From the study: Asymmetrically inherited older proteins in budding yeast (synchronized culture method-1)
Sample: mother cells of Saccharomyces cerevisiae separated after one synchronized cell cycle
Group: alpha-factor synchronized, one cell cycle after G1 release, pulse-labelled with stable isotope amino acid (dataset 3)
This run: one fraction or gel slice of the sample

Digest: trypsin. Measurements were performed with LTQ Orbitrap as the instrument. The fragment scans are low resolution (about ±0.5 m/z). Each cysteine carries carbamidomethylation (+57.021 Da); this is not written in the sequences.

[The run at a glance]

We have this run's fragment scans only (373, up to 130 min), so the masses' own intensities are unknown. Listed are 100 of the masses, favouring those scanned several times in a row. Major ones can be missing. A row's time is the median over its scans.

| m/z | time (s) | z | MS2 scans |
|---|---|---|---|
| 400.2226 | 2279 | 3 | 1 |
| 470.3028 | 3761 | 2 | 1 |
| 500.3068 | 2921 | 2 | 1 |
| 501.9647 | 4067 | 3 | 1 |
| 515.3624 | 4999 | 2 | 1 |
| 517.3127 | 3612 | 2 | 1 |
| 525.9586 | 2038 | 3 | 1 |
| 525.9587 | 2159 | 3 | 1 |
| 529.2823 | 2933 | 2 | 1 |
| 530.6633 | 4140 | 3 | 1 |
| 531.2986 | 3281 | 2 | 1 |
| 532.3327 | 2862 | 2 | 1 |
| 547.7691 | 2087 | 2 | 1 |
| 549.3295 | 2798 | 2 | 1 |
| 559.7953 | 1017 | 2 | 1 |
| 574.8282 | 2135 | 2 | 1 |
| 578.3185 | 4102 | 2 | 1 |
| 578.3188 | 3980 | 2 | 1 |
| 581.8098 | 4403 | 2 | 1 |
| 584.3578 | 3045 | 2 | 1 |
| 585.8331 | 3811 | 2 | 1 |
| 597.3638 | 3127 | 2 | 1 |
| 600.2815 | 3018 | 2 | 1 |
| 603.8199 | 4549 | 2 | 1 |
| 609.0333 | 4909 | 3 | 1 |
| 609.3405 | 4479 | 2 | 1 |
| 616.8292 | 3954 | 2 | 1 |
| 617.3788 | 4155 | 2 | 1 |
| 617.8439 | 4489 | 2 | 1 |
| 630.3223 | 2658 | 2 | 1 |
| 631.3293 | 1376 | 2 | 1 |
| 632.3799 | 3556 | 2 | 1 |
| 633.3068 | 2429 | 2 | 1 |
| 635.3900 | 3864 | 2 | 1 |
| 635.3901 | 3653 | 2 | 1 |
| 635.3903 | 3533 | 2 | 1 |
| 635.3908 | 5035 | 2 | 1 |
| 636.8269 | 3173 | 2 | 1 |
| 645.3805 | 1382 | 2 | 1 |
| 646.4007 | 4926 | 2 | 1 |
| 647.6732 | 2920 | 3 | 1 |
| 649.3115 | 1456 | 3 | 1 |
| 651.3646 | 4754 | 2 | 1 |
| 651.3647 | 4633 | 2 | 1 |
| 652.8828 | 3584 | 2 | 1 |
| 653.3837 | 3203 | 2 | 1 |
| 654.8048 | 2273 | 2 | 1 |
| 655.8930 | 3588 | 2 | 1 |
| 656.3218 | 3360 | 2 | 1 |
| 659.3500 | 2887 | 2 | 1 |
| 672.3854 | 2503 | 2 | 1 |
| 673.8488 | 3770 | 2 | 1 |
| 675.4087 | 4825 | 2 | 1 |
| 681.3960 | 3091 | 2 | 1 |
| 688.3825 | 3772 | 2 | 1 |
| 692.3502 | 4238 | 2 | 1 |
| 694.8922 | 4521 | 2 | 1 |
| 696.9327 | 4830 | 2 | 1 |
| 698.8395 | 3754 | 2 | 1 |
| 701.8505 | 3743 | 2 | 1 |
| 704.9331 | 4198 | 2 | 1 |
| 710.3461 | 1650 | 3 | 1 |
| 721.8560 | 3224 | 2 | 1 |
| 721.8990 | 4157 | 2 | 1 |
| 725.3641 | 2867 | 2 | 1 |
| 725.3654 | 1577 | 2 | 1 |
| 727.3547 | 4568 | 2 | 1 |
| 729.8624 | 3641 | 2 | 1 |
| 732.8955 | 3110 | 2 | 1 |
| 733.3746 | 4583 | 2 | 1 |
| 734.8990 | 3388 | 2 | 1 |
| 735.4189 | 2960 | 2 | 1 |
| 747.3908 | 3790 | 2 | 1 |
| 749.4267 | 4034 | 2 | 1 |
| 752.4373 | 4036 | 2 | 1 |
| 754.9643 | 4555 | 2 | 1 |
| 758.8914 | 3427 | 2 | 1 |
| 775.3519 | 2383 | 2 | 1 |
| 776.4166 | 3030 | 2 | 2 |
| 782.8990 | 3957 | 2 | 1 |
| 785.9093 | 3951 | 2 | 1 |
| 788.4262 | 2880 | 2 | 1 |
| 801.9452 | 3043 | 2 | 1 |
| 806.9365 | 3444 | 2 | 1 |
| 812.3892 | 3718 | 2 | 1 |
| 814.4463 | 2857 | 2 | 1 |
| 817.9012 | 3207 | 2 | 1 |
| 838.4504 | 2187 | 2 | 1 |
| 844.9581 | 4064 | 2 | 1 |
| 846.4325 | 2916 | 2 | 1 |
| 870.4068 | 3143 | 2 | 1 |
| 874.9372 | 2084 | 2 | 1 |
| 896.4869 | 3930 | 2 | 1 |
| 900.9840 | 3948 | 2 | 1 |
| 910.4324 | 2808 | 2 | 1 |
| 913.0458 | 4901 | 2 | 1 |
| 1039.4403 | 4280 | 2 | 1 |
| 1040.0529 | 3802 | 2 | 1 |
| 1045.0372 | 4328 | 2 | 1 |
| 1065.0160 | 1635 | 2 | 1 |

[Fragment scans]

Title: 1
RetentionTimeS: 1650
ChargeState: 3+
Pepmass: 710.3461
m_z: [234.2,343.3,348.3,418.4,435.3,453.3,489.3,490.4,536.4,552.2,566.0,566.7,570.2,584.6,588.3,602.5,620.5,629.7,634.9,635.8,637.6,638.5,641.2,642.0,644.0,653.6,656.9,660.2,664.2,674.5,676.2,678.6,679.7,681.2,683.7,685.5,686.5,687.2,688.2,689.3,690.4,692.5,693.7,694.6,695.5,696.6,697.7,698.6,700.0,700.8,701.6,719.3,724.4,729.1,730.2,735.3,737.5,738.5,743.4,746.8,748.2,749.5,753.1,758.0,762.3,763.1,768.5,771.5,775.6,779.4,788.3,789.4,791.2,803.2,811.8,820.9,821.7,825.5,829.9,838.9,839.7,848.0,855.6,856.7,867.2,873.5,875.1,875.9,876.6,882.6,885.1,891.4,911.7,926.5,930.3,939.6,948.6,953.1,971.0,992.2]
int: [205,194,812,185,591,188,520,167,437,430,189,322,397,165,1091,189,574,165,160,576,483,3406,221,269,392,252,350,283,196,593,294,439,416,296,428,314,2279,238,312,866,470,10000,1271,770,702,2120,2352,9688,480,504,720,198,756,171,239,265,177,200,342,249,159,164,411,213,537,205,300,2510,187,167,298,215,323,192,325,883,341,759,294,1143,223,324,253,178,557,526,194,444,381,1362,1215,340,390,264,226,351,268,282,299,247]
Peak annotations: 771.5 = y_16++; 882.6 = b_20-H2O++; 885.1 = y_19++; 838.9 = b_19-H2O++; 588.3 = b_7; 820.9 = y_17++; 348.3 = y_3; 724.4 = y_7; 435.3 = y_4; 489.3 = b_6; 971.0 = y_21++; 926.5 = y_9; 234.2 = y_2; 490.4 = b_6 isotope
Candidate peptides:
#1 STTAGAVPSAATTSTTSTTSNSK [99%]

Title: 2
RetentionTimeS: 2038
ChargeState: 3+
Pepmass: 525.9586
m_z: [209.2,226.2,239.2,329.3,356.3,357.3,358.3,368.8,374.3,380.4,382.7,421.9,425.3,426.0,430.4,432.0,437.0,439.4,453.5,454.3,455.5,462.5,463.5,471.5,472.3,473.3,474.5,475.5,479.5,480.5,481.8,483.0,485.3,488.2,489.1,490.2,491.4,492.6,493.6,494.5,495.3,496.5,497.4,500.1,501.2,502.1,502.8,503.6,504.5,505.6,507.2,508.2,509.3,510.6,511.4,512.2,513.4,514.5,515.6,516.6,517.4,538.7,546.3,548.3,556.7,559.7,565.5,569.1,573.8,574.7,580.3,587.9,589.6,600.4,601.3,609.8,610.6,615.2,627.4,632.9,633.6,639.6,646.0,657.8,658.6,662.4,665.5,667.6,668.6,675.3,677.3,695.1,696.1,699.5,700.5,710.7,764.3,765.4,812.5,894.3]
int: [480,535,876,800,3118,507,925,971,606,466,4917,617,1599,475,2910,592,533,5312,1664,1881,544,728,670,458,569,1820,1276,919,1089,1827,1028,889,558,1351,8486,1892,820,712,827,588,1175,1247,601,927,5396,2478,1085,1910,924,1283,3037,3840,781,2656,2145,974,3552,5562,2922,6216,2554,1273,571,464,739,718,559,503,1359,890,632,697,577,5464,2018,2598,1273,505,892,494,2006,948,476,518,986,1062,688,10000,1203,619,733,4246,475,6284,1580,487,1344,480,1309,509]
Peak annotations: 667.6 = y_13++; 489.1 = b_9++; 699.5 = y_7; 600.4 = y_6; 501.2 = y_5; 439.4 = b_8++; 382.7 = b_7++; 430.4 = y_4 or b_8-H2O++; 601.3 = y_6 isotope; 700.5 = y_7 isotope; 573.8 = b_11++; 764.3 = b_7; 812.5 = y_8; 538.7 = b_10++; 358.3 = b_3; 627.4 = b_6; 329.3 = y_3; 226.2 = b_2-NH3; 765.4 = b_7 isotope
Candidate peptides:
#1 NKDTAPHIVVATPGR [99%]

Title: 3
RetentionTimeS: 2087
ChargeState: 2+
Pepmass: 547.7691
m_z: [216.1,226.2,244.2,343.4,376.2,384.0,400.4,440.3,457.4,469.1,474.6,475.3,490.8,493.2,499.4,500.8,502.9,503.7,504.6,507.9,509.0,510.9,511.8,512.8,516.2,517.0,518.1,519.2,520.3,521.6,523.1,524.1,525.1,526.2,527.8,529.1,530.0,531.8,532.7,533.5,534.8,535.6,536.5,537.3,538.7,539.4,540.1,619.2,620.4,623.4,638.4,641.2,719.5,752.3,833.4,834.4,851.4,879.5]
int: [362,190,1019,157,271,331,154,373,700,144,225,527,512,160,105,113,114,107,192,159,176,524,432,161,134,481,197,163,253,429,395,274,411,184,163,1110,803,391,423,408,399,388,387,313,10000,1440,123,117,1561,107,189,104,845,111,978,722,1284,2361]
Peak annotations: 538.7 = precursor-H2O++; 879.5 = y_8; 620.4 = y_6; 851.4 = b_8; 244.2 = y_2; 833.4 = b_8-H2O; 719.5 = y_7; 457.4 = y_5; 475.3 = b_4; 490.8 = y_9++; 216.1 = b_2; 376.2 = b_3
Candidate peptides:
#1 NTCVYGGVPK [99%]

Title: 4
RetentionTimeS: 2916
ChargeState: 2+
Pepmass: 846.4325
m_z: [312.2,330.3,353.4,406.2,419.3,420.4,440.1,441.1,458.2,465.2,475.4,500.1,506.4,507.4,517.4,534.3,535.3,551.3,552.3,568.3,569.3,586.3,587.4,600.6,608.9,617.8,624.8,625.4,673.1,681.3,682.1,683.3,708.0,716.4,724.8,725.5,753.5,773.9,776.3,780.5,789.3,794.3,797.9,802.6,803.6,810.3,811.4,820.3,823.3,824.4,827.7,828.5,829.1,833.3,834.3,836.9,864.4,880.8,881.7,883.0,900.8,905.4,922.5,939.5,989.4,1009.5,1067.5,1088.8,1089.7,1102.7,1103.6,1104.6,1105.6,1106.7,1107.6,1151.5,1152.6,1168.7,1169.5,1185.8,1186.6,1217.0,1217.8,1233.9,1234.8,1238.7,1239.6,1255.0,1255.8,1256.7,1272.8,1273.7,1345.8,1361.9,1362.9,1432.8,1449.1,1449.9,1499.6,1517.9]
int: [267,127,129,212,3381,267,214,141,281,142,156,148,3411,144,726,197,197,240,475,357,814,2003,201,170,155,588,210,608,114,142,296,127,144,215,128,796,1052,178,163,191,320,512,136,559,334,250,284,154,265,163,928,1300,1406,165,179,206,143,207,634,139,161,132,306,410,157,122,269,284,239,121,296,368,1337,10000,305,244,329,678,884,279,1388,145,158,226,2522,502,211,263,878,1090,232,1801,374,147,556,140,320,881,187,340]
Peak annotations: 1106.7 = y_9; 1234.8 = y_10; 586.3 = b_5; 753.5 = y_6; 1449.9 = y_12; 569.3 = b_5-NH3; 725.5 = y_12++; 881.7 = y_7; 625.4 = y_5; 1362.9 = y_11; 794.3 = b_7-NH3; 939.5 = b_8; 1345.8 = y_11-NH3; 568.3 = b_5-H2O; 922.5 = b_8-NH3; 1107.6 = y_9 isotope; 682.1 = y_11++; 811.4 = b_7; 1088.8 = y_9-H2O; 458.2 = b_4; 1067.5 = b_9; 312.2 = b_3-H2O; 587.4 = b_5 isotope
Candidate peptides:
#1 NQSQQPQQQLSPFR[+6.0201] [99%]

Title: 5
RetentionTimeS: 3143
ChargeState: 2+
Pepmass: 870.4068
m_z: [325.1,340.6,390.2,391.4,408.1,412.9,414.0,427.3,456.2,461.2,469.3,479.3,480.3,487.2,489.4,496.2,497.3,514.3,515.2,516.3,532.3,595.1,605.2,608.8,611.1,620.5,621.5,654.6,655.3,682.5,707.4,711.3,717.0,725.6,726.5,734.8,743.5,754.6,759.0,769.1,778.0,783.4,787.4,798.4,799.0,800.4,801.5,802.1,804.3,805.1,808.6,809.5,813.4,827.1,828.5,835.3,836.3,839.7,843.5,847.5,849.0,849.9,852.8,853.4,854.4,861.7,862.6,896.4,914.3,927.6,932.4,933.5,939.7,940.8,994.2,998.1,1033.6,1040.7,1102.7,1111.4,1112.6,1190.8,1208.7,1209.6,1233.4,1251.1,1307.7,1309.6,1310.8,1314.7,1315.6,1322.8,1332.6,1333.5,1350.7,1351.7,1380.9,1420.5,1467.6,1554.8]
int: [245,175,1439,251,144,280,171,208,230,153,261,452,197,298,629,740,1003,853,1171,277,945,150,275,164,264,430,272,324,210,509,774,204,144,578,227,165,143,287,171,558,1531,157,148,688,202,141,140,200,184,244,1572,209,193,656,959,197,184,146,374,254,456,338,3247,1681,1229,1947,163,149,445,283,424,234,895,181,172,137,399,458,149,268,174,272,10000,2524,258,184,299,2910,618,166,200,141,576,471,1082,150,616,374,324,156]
Peak annotations: 1208.7 = y_11; 1309.6 = y_12; 1209.6 = y_11 isotope; 861.7 = precursor-H2O++; 808.6 = y_7; 778.0 = y_15++; 390.2 = y_3; 515.2 = b_6-NH3; 1350.7 = b_14; 532.3 = b_6; 939.7 = y_8; 514.3 = b_6-H2O; 707.4 = y_6; 489.4 = y_4; 1310.8 = y_12 isotope; 1380.9 = y_13; 1332.6 = b_14-H2O; 682.5 = b_8-H2O; 1333.5 = b_14-H2O isotope; 1040.7 = y_9; 620.5 = y_5; 932.4 = b_10; 1033.6 = b_11; 1467.6 = y_14; 516.3 = b_6-NH3 isotope; 391.4 = y_3 isotope; 933.5 = b_10 isotope; 809.5 = y_7 isotope; 940.8 = y_8 isotope; 1351.7 = b_14 isotope
Candidate peptides:
#1 NASSATPATMTSMVSQR [99%]

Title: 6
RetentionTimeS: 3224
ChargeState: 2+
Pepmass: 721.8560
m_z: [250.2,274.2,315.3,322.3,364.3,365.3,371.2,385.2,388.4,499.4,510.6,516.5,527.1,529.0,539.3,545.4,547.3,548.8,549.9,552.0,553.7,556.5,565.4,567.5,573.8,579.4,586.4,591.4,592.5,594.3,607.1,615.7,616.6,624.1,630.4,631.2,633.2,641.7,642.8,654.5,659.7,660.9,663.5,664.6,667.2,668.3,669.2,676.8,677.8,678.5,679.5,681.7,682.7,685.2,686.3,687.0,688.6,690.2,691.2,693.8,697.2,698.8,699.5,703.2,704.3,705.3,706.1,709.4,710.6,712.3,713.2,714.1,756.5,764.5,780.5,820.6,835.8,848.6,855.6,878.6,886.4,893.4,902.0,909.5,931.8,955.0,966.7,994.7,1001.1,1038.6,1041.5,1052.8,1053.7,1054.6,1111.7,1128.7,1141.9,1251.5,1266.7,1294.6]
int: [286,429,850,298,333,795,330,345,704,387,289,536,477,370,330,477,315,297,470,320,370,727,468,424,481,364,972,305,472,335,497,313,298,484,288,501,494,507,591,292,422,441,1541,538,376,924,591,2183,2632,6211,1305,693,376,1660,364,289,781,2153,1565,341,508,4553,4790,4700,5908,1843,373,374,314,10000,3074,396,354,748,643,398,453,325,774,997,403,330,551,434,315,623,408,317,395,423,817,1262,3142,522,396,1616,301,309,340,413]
Peak annotations: 1128.7 = y_9; 663.5 = y_5; 878.6 = y_7; 315.3 = b_3; 1041.5 = y_8; 764.5 = y_6; 388.4 = y_3; 780.5 = b_7; 664.6 = y_5 isotope; 516.5 = y_4; 565.4 = b_5; 909.5 = b_8-H2O; 274.2 = y_2; 1038.6 = b_9-NH3; 385.2 = b_4-NH3; 547.3 = b_5-H2O
Candidate peptides:
#1 NSISYNTFQNVR [90%]

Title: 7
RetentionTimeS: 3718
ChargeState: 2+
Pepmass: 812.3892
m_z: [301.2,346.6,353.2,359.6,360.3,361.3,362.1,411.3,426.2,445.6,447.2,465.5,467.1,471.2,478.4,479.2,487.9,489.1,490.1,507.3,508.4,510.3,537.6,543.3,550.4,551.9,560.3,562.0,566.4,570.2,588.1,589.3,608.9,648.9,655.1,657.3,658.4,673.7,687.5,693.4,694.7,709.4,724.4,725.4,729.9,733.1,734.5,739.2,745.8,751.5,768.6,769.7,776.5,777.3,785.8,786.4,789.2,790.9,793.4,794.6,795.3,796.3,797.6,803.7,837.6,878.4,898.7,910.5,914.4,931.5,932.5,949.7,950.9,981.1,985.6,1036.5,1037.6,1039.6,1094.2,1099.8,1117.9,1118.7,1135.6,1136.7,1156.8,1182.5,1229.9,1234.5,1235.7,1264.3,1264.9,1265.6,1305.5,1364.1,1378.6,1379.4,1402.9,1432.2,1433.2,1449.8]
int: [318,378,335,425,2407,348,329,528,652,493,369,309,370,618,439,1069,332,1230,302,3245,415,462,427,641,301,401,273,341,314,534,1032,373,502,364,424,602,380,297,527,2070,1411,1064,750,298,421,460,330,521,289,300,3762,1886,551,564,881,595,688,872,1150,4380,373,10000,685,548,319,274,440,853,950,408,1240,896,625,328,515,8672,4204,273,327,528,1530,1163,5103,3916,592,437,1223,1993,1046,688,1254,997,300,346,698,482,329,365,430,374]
Peak annotations: 1036.5 = y_9; 1135.6 = y_10; 1037.6 = y_9 isotope; 1136.7 = y_10 isotope; 507.3 = y_5; 360.3 = y_4; 693.4 = y_6; 1234.5 = y_11; 932.5 = y_8-NH3; 489.1 = b_5; 1235.7 = y_11 isotope; 588.1 = b_6; 914.4 = b_9-NH3; 949.7 = y_8; 1378.6 = b_13; 471.2 = b_5-H2O; 657.3 = b_7-H2O; 786.4 = b_8-NH3; 1379.4 = b_13 isotope; 508.4 = y_5 isotope; 931.5 = b_9; 1449.8 = b_14; 361.3 = y_4 isotope; 301.2 = b_3-H2O; 490.1 = b_5 isotope; 560.3 = a_6
Candidate peptides:
#1 CTGAVVSQQWFGGAR [99%]

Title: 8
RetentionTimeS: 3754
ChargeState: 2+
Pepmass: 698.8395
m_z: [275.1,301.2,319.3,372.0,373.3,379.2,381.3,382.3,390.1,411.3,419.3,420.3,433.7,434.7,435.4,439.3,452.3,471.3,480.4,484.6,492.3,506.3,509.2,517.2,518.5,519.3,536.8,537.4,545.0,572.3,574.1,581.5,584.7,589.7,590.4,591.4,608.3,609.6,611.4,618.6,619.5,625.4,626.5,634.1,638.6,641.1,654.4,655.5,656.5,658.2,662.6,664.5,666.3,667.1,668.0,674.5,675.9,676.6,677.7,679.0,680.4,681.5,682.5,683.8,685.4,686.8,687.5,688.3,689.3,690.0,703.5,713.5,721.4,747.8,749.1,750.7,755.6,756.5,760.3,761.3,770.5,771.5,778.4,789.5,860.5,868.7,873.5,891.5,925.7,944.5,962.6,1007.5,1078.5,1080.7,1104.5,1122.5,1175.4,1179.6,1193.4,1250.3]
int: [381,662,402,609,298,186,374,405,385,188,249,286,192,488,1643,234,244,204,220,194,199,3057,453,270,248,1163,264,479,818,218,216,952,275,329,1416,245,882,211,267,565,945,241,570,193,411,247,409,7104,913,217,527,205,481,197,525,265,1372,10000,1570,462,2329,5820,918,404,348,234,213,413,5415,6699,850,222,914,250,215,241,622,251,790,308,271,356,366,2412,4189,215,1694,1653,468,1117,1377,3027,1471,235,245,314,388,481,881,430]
Peak annotations: 676.6 = y_7; 690.0 = precursor-H2O++; 860.5 = y_9; 506.3 = y_5; 1007.5 = y_10; 789.5 = y_8; 873.5 = b_9-H2O; 891.5 = b_9; 435.4 = y_4; 677.7 = y_7 isotope; 1078.5 = y_11; 590.4 = b_6-H2O or y_12++; 962.6 = b_10; 519.3 = b_5-H2O; 944.5 = b_10-H2O; 581.5 = y_12-H2O++; 619.5 = y_6; 721.4 = b_7; 608.3 = b_6; 1193.4 = b_12; 703.5 = b_7-H2O; 301.2 = b_3-H2O; 1179.6 = y_12; 537.4 = b_5; 509.2 = a_5; 319.3 = b_3; 390.1 = b_4; 275.1 = y_3; 778.4 = b_8; 1122.5 = b_11; 1104.5 = b_11-H2O
Candidate peptides:
#1 CGTAFALGIACAGK [99%]

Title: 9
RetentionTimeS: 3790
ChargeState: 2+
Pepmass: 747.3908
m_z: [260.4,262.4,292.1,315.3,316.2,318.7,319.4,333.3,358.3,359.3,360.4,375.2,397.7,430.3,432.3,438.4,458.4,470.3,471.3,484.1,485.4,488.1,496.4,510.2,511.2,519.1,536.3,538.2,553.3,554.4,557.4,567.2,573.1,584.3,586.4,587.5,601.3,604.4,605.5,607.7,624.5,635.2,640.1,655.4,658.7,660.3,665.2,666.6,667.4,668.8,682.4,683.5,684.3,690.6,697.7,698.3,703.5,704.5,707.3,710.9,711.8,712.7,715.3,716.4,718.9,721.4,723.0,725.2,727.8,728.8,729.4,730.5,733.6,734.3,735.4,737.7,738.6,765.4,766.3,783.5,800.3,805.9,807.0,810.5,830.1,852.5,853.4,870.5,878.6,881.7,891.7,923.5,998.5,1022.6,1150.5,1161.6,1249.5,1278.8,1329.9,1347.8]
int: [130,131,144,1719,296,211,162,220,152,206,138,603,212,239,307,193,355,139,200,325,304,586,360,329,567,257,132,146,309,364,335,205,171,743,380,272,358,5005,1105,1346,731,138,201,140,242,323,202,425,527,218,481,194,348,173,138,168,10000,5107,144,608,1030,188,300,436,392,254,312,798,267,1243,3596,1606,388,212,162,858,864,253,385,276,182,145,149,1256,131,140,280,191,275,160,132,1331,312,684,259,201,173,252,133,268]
Peak annotations: 315.3 = y_2-H2O; 923.5 = y_8; 810.5 = y_7; 738.6 = precursor-H2O++; 624.5 = y_5; 1022.6 = y_9; 667.4 = b_7-NH3; 554.4 = b_6-NH3; 496.4 = y_3; 684.3 = b_7; 998.5 = b_11; 553.3 = b_6-H2O; 783.5 = b_8; 1347.8 = b_13; 765.4 = b_8-H2O; 1278.8 = y_12; 333.3 = y_2; 1161.6 = b_12
Candidate peptides:
#1 NTGAQVIVSGAYWK [99%]

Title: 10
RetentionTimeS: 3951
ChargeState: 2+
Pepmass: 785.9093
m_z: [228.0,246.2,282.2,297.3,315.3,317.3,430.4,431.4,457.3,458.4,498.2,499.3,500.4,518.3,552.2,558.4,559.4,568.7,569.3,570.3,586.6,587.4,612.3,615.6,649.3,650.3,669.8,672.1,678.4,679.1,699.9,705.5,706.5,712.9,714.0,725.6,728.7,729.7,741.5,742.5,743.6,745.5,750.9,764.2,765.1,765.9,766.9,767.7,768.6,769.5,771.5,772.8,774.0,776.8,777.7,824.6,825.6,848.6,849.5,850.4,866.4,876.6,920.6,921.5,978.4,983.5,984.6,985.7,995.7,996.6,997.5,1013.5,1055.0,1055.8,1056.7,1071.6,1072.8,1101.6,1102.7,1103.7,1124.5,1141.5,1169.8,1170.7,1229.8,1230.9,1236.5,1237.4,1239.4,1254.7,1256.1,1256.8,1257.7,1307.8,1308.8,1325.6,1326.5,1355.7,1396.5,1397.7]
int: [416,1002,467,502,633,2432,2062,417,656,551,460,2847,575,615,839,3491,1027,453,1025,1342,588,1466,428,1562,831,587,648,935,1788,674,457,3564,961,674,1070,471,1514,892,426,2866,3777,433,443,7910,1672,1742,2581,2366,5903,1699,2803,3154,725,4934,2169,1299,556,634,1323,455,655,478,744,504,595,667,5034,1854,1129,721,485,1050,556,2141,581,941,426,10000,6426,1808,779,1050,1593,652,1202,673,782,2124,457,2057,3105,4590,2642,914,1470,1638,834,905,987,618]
Peak annotations: 984.6 = y_8; 776.8 = precursor-H2O++; 1256.8 = y_11; 499.3 = b_5-NH3; 1257.7 = y_11 isotope; 1055.8 = y_9; 985.7 = y_8 isotope; 678.4 = y_12++; 1169.8 = y_10; 587.4 = b_6; 570.3 = b_6-NH3; 824.6 = y_7; 569.3 = b_6-H2O; 1355.7 = y_12; 1170.7 = y_10 isotope; 315.3 = b_3; 1056.7 = y_9 isotope; 500.4 = b_5-NH3 isotope; 825.6 = y_7 isotope; 297.3 = b_3-H2O; 498.2 = b_5-H2O
Candidate peptides:
#1 NTVSNACLFQIAAR[+6.0201] [99%]

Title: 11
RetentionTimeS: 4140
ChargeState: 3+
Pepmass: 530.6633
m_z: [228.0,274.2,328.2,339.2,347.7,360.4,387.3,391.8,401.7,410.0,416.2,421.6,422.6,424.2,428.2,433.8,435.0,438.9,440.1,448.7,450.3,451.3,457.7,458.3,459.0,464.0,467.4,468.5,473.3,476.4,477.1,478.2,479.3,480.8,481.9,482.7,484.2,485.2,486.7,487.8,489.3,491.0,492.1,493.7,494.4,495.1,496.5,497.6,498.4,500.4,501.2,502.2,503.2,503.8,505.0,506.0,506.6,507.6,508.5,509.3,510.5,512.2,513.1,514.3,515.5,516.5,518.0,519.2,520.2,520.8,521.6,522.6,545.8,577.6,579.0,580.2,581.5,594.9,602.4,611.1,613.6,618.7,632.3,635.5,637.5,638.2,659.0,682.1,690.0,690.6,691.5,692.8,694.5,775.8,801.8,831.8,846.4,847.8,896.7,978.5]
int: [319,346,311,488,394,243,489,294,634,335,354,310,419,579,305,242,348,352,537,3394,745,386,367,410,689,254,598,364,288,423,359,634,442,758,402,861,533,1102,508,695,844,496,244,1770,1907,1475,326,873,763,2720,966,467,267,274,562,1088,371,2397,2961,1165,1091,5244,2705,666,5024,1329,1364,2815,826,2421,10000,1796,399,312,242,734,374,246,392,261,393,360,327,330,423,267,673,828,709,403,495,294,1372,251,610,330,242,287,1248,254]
Peak annotations: 448.7 = y_8++; 500.4 = y_4; 694.5 = b_6; 896.7 = y_8; 501.2 = y_4 isotope; 489.3 = b_9++; 682.1 = y_12++; 613.6 = y_5; 274.2 = y_2
Candidate peptides:
#1 NIKPLQPGELILVR [98%]

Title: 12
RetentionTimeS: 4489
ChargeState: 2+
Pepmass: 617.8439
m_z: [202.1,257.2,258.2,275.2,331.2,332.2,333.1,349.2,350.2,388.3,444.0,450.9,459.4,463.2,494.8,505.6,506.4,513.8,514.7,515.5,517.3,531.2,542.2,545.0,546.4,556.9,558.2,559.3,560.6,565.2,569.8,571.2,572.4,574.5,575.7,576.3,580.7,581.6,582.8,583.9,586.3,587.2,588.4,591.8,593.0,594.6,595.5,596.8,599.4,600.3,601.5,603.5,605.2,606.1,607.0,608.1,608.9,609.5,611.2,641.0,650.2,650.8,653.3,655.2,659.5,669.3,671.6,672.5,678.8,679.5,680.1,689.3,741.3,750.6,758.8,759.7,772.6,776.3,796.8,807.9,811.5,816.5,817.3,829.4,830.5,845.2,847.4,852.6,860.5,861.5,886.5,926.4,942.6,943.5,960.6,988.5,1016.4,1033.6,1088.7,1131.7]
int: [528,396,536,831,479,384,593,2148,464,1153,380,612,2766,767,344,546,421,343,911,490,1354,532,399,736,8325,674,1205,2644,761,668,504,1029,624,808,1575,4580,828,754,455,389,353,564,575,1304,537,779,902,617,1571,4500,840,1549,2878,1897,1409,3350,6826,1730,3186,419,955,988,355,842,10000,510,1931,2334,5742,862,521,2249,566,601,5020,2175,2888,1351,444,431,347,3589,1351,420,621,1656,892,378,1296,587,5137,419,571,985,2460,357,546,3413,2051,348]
Peak annotations: 659.5 = y_6; 546.4 = y_5; 608.9 = precursor-H2O++; 886.5 = y_8; 576.3 = b_5; 1033.6 = y_9; 772.6 = y_7; 459.4 = y_4; 559.3 = b_5-NH3; 960.6 = b_9; 672.5 = b_6-NH3; 689.3 = b_6; 349.2 = b_3; 1088.7 = b_10; 517.3 = y_9++; 776.3 = b_7; 388.3 = y_3; 943.5 = b_9-NH3; 847.4 = b_8; 275.2 = y_2; 463.2 = b_4; 830.5 = b_8-NH3; 942.6 = b_9-H2O; 258.2 = y_2-NH3; 202.1 = b_2; 331.2 = b_3-H2O; 350.2 = b_3 isotope; 257.2 = y_2-H2O
Candidate peptides:
#1 NSFNILSAIQK [99%]

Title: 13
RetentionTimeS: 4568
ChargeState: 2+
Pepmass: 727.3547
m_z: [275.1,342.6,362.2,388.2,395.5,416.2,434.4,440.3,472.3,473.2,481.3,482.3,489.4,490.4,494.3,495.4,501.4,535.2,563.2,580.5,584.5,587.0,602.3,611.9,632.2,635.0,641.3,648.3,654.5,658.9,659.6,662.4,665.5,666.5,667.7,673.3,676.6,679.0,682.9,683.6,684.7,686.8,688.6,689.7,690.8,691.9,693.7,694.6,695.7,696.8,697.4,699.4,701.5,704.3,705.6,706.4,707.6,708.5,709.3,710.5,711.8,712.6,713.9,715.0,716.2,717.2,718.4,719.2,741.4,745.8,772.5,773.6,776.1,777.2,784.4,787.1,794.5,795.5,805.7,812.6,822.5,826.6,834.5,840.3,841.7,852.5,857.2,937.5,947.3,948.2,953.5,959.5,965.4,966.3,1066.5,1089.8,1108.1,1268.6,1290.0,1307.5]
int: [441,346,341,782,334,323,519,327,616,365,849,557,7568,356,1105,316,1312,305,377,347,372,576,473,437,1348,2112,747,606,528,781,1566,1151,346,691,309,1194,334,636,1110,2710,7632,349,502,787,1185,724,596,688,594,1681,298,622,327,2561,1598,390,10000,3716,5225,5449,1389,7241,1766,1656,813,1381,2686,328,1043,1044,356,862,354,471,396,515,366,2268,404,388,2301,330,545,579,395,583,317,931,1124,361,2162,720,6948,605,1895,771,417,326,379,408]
Peak annotations: 489.4 = y_4; 965.4 = b_9; 718.4 = precursor-H2O++; 822.5 = y_7; 795.5 = b_7; 953.5 = y_8; 1066.5 = y_9; 659.6 = y_6; 632.2 = b_6; 501.4 = b_5; 388.2 = b_4; 472.3 = y_4-NH3; 966.3 = b_9 isotope; 852.5 = b_8; 834.5 = b_8-H2O; 602.3 = y_5; 275.1 = b_3; 1307.5 = b_12; 584.5 = y_5-H2O; 490.4 = y_4 isotope
Candidate peptides:
#1 CGGLLMYGIPNMK [99%]

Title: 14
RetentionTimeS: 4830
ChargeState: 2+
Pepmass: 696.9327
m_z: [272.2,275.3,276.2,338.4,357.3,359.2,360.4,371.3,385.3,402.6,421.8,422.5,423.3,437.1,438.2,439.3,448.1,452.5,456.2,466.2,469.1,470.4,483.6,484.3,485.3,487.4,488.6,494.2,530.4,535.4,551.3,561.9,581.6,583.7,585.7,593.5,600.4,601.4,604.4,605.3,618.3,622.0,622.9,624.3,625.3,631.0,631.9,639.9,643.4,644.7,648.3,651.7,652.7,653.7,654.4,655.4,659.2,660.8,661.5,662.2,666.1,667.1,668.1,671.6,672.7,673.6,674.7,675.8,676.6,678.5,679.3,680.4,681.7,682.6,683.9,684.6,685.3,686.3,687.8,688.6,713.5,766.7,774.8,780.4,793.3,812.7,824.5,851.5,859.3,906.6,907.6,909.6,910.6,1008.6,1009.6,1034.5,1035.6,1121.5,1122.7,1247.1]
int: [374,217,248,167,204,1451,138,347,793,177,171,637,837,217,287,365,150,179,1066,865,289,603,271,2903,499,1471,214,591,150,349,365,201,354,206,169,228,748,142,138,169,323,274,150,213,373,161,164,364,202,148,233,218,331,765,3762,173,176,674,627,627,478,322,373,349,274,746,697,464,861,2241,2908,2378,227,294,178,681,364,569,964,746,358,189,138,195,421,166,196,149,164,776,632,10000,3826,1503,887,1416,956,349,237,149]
Peak annotations: 909.6 = y_8; 910.6 = y_8 isotope; 484.3 = b_5; 1008.6 = y_9; 487.4 = y_4; 359.2 = y_3; 456.2 = a_5; 687.8 = precursor-H2O++; 1009.6 = y_9 isotope; 466.2 = b_5-H2O; 385.3 = b_4; 906.6 = b_9; 600.4 = y_5; 485.3 = b_5 isotope; 272.2 = b_3; 713.5 = y_6; 488.6 = y_4 isotope; 601.4 = y_5 isotope; 360.4 = y_3 isotope
Candidate peptides:
#1 TGLIVPVLLQPSR [99%]

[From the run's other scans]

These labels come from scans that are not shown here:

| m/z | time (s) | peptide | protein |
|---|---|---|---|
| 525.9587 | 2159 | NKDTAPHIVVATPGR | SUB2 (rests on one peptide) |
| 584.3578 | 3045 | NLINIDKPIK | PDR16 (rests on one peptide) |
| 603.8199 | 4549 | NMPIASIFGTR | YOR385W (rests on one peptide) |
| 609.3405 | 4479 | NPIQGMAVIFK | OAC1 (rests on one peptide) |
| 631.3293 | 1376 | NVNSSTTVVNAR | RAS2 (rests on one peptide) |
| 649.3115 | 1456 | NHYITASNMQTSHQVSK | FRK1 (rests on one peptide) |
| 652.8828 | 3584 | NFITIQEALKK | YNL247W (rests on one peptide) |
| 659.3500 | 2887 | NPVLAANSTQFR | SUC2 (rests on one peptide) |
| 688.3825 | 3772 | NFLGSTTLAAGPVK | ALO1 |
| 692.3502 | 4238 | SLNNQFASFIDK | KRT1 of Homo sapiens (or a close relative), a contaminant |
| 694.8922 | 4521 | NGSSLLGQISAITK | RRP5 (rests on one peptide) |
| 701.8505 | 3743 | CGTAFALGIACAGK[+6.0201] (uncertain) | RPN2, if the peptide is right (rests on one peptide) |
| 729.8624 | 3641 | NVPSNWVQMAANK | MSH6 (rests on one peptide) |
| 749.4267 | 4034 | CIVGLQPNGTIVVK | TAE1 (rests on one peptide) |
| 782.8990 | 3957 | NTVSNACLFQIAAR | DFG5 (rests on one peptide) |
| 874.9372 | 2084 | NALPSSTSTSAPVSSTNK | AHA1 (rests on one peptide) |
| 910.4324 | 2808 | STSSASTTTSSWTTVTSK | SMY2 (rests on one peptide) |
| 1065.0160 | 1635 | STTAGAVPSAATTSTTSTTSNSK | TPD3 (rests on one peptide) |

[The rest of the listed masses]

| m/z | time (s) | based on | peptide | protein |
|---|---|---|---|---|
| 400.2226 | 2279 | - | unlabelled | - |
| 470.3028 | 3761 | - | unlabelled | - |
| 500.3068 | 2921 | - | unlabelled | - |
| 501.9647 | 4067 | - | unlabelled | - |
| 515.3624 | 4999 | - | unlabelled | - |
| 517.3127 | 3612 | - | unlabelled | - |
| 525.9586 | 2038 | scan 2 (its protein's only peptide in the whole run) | NKDTAPHIVVATPGR | SUB2 (rests on one peptide) |
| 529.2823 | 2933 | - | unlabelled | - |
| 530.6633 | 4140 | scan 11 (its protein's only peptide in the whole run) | NIKPLQPGELILVR | MRPS8 (rests on one peptide) |
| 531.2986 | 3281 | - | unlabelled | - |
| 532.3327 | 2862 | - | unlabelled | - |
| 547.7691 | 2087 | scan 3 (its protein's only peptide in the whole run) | NTCVYGGVPK | DBP2 (rests on one peptide) |
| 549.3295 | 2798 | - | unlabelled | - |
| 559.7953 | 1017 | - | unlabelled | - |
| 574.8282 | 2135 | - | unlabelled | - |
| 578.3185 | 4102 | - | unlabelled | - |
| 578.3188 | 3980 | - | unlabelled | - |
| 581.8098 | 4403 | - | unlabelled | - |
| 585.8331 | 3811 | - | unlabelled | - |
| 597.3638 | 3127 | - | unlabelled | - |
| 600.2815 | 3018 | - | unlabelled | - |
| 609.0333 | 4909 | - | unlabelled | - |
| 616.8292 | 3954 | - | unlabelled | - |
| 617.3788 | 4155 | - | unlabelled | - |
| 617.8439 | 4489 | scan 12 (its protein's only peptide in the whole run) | NSFNILSAIQK | DBP5 (rests on one peptide) |
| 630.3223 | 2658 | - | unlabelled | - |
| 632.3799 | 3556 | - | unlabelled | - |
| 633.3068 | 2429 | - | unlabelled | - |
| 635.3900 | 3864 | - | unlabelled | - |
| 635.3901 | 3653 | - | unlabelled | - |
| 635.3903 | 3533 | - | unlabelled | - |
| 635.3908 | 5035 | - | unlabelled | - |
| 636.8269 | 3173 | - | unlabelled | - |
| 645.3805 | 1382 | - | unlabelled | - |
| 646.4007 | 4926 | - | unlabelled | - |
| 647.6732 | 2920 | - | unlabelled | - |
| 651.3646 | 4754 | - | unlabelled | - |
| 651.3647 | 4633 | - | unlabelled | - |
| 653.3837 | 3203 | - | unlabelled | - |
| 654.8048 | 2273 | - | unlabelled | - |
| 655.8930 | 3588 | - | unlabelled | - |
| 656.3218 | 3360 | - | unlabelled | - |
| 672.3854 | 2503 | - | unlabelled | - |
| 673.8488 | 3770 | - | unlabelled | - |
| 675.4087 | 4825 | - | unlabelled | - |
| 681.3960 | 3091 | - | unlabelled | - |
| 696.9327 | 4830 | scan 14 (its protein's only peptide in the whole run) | TGLIVPVLLQPSR | SST2 (rests on one peptide) |
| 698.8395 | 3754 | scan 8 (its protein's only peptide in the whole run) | CGTAFALGIACAGK | RPN2 (rests on one peptide) |
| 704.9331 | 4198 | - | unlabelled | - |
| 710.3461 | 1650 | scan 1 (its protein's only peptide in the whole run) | STTAGAVPSAATTSTTSTTSNSK | TPD3 (rests on one peptide) |
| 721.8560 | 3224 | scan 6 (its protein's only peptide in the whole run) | NSISYNTFQNVR | UBC6 (rests on one peptide) |
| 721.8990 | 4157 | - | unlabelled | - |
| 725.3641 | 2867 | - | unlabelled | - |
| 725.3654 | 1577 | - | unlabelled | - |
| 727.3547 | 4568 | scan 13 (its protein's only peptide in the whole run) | CGGLLMYGIPNMK | GLT1 (rests on one peptide) |
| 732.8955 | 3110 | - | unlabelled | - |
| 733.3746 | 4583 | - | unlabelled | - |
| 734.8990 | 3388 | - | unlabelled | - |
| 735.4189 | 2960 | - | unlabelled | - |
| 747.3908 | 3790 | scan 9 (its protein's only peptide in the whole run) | NTGAQVIVSGAYWK | CHA1 (rests on one peptide) |
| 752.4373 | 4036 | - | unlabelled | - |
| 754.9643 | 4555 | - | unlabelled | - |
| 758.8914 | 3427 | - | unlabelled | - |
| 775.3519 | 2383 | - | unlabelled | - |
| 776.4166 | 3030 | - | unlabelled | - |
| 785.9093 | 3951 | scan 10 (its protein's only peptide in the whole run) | NTVSNACLFQIAAR[+6.0201] | DFG5 (rests on one peptide) |
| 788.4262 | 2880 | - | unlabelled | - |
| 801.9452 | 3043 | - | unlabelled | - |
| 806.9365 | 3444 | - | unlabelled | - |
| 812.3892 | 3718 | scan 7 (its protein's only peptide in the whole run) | CTGAVVSQQWFGGAR | PUT2 (rests on one peptide) |
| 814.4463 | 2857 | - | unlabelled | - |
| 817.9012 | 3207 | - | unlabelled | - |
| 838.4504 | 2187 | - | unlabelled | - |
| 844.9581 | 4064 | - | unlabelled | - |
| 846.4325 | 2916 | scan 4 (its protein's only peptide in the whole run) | NQSQQPQQQLSPFR[+6.0201] | SSD1 (rests on one peptide) |
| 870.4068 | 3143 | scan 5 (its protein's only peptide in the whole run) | NASSATPATMTSMVSQR | MST1 (rests on one peptide) |
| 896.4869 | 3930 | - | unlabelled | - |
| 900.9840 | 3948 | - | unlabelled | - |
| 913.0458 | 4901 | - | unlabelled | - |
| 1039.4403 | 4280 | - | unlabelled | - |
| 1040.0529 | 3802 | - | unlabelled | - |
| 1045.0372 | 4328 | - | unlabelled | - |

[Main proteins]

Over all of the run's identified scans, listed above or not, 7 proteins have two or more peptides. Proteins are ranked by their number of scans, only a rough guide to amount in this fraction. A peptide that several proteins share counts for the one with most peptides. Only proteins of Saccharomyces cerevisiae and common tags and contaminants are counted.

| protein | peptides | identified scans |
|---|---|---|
| Glyceraldehyde-3-phosphate dehydrogenase 3 (TDH3, P00359) (or a close relative) | 2 | 9 |
| Polyadenylate-binding protein, cytoplasmic and nuclear (PAB1, P04147) | 2 | 6 |
| Pyruvate decarboxylase isozyme 1 (PDC1, P06169) | 4 | 4 |
| Enolase 2 (ENO2, P00925) (or a close relative) | 3 | 3 |
| Keratin, type II cytoskeletal 1 (KRT1, P04264, Homo sapiens), a common contaminant | 3 | 3 |
| Large ribosomal subunit protein uL4A (RPL4A, P10664) | 2 | 2 |
| D-arabinono-1,4-lactone oxidase (ALO1, P54783) | 2 | 2 |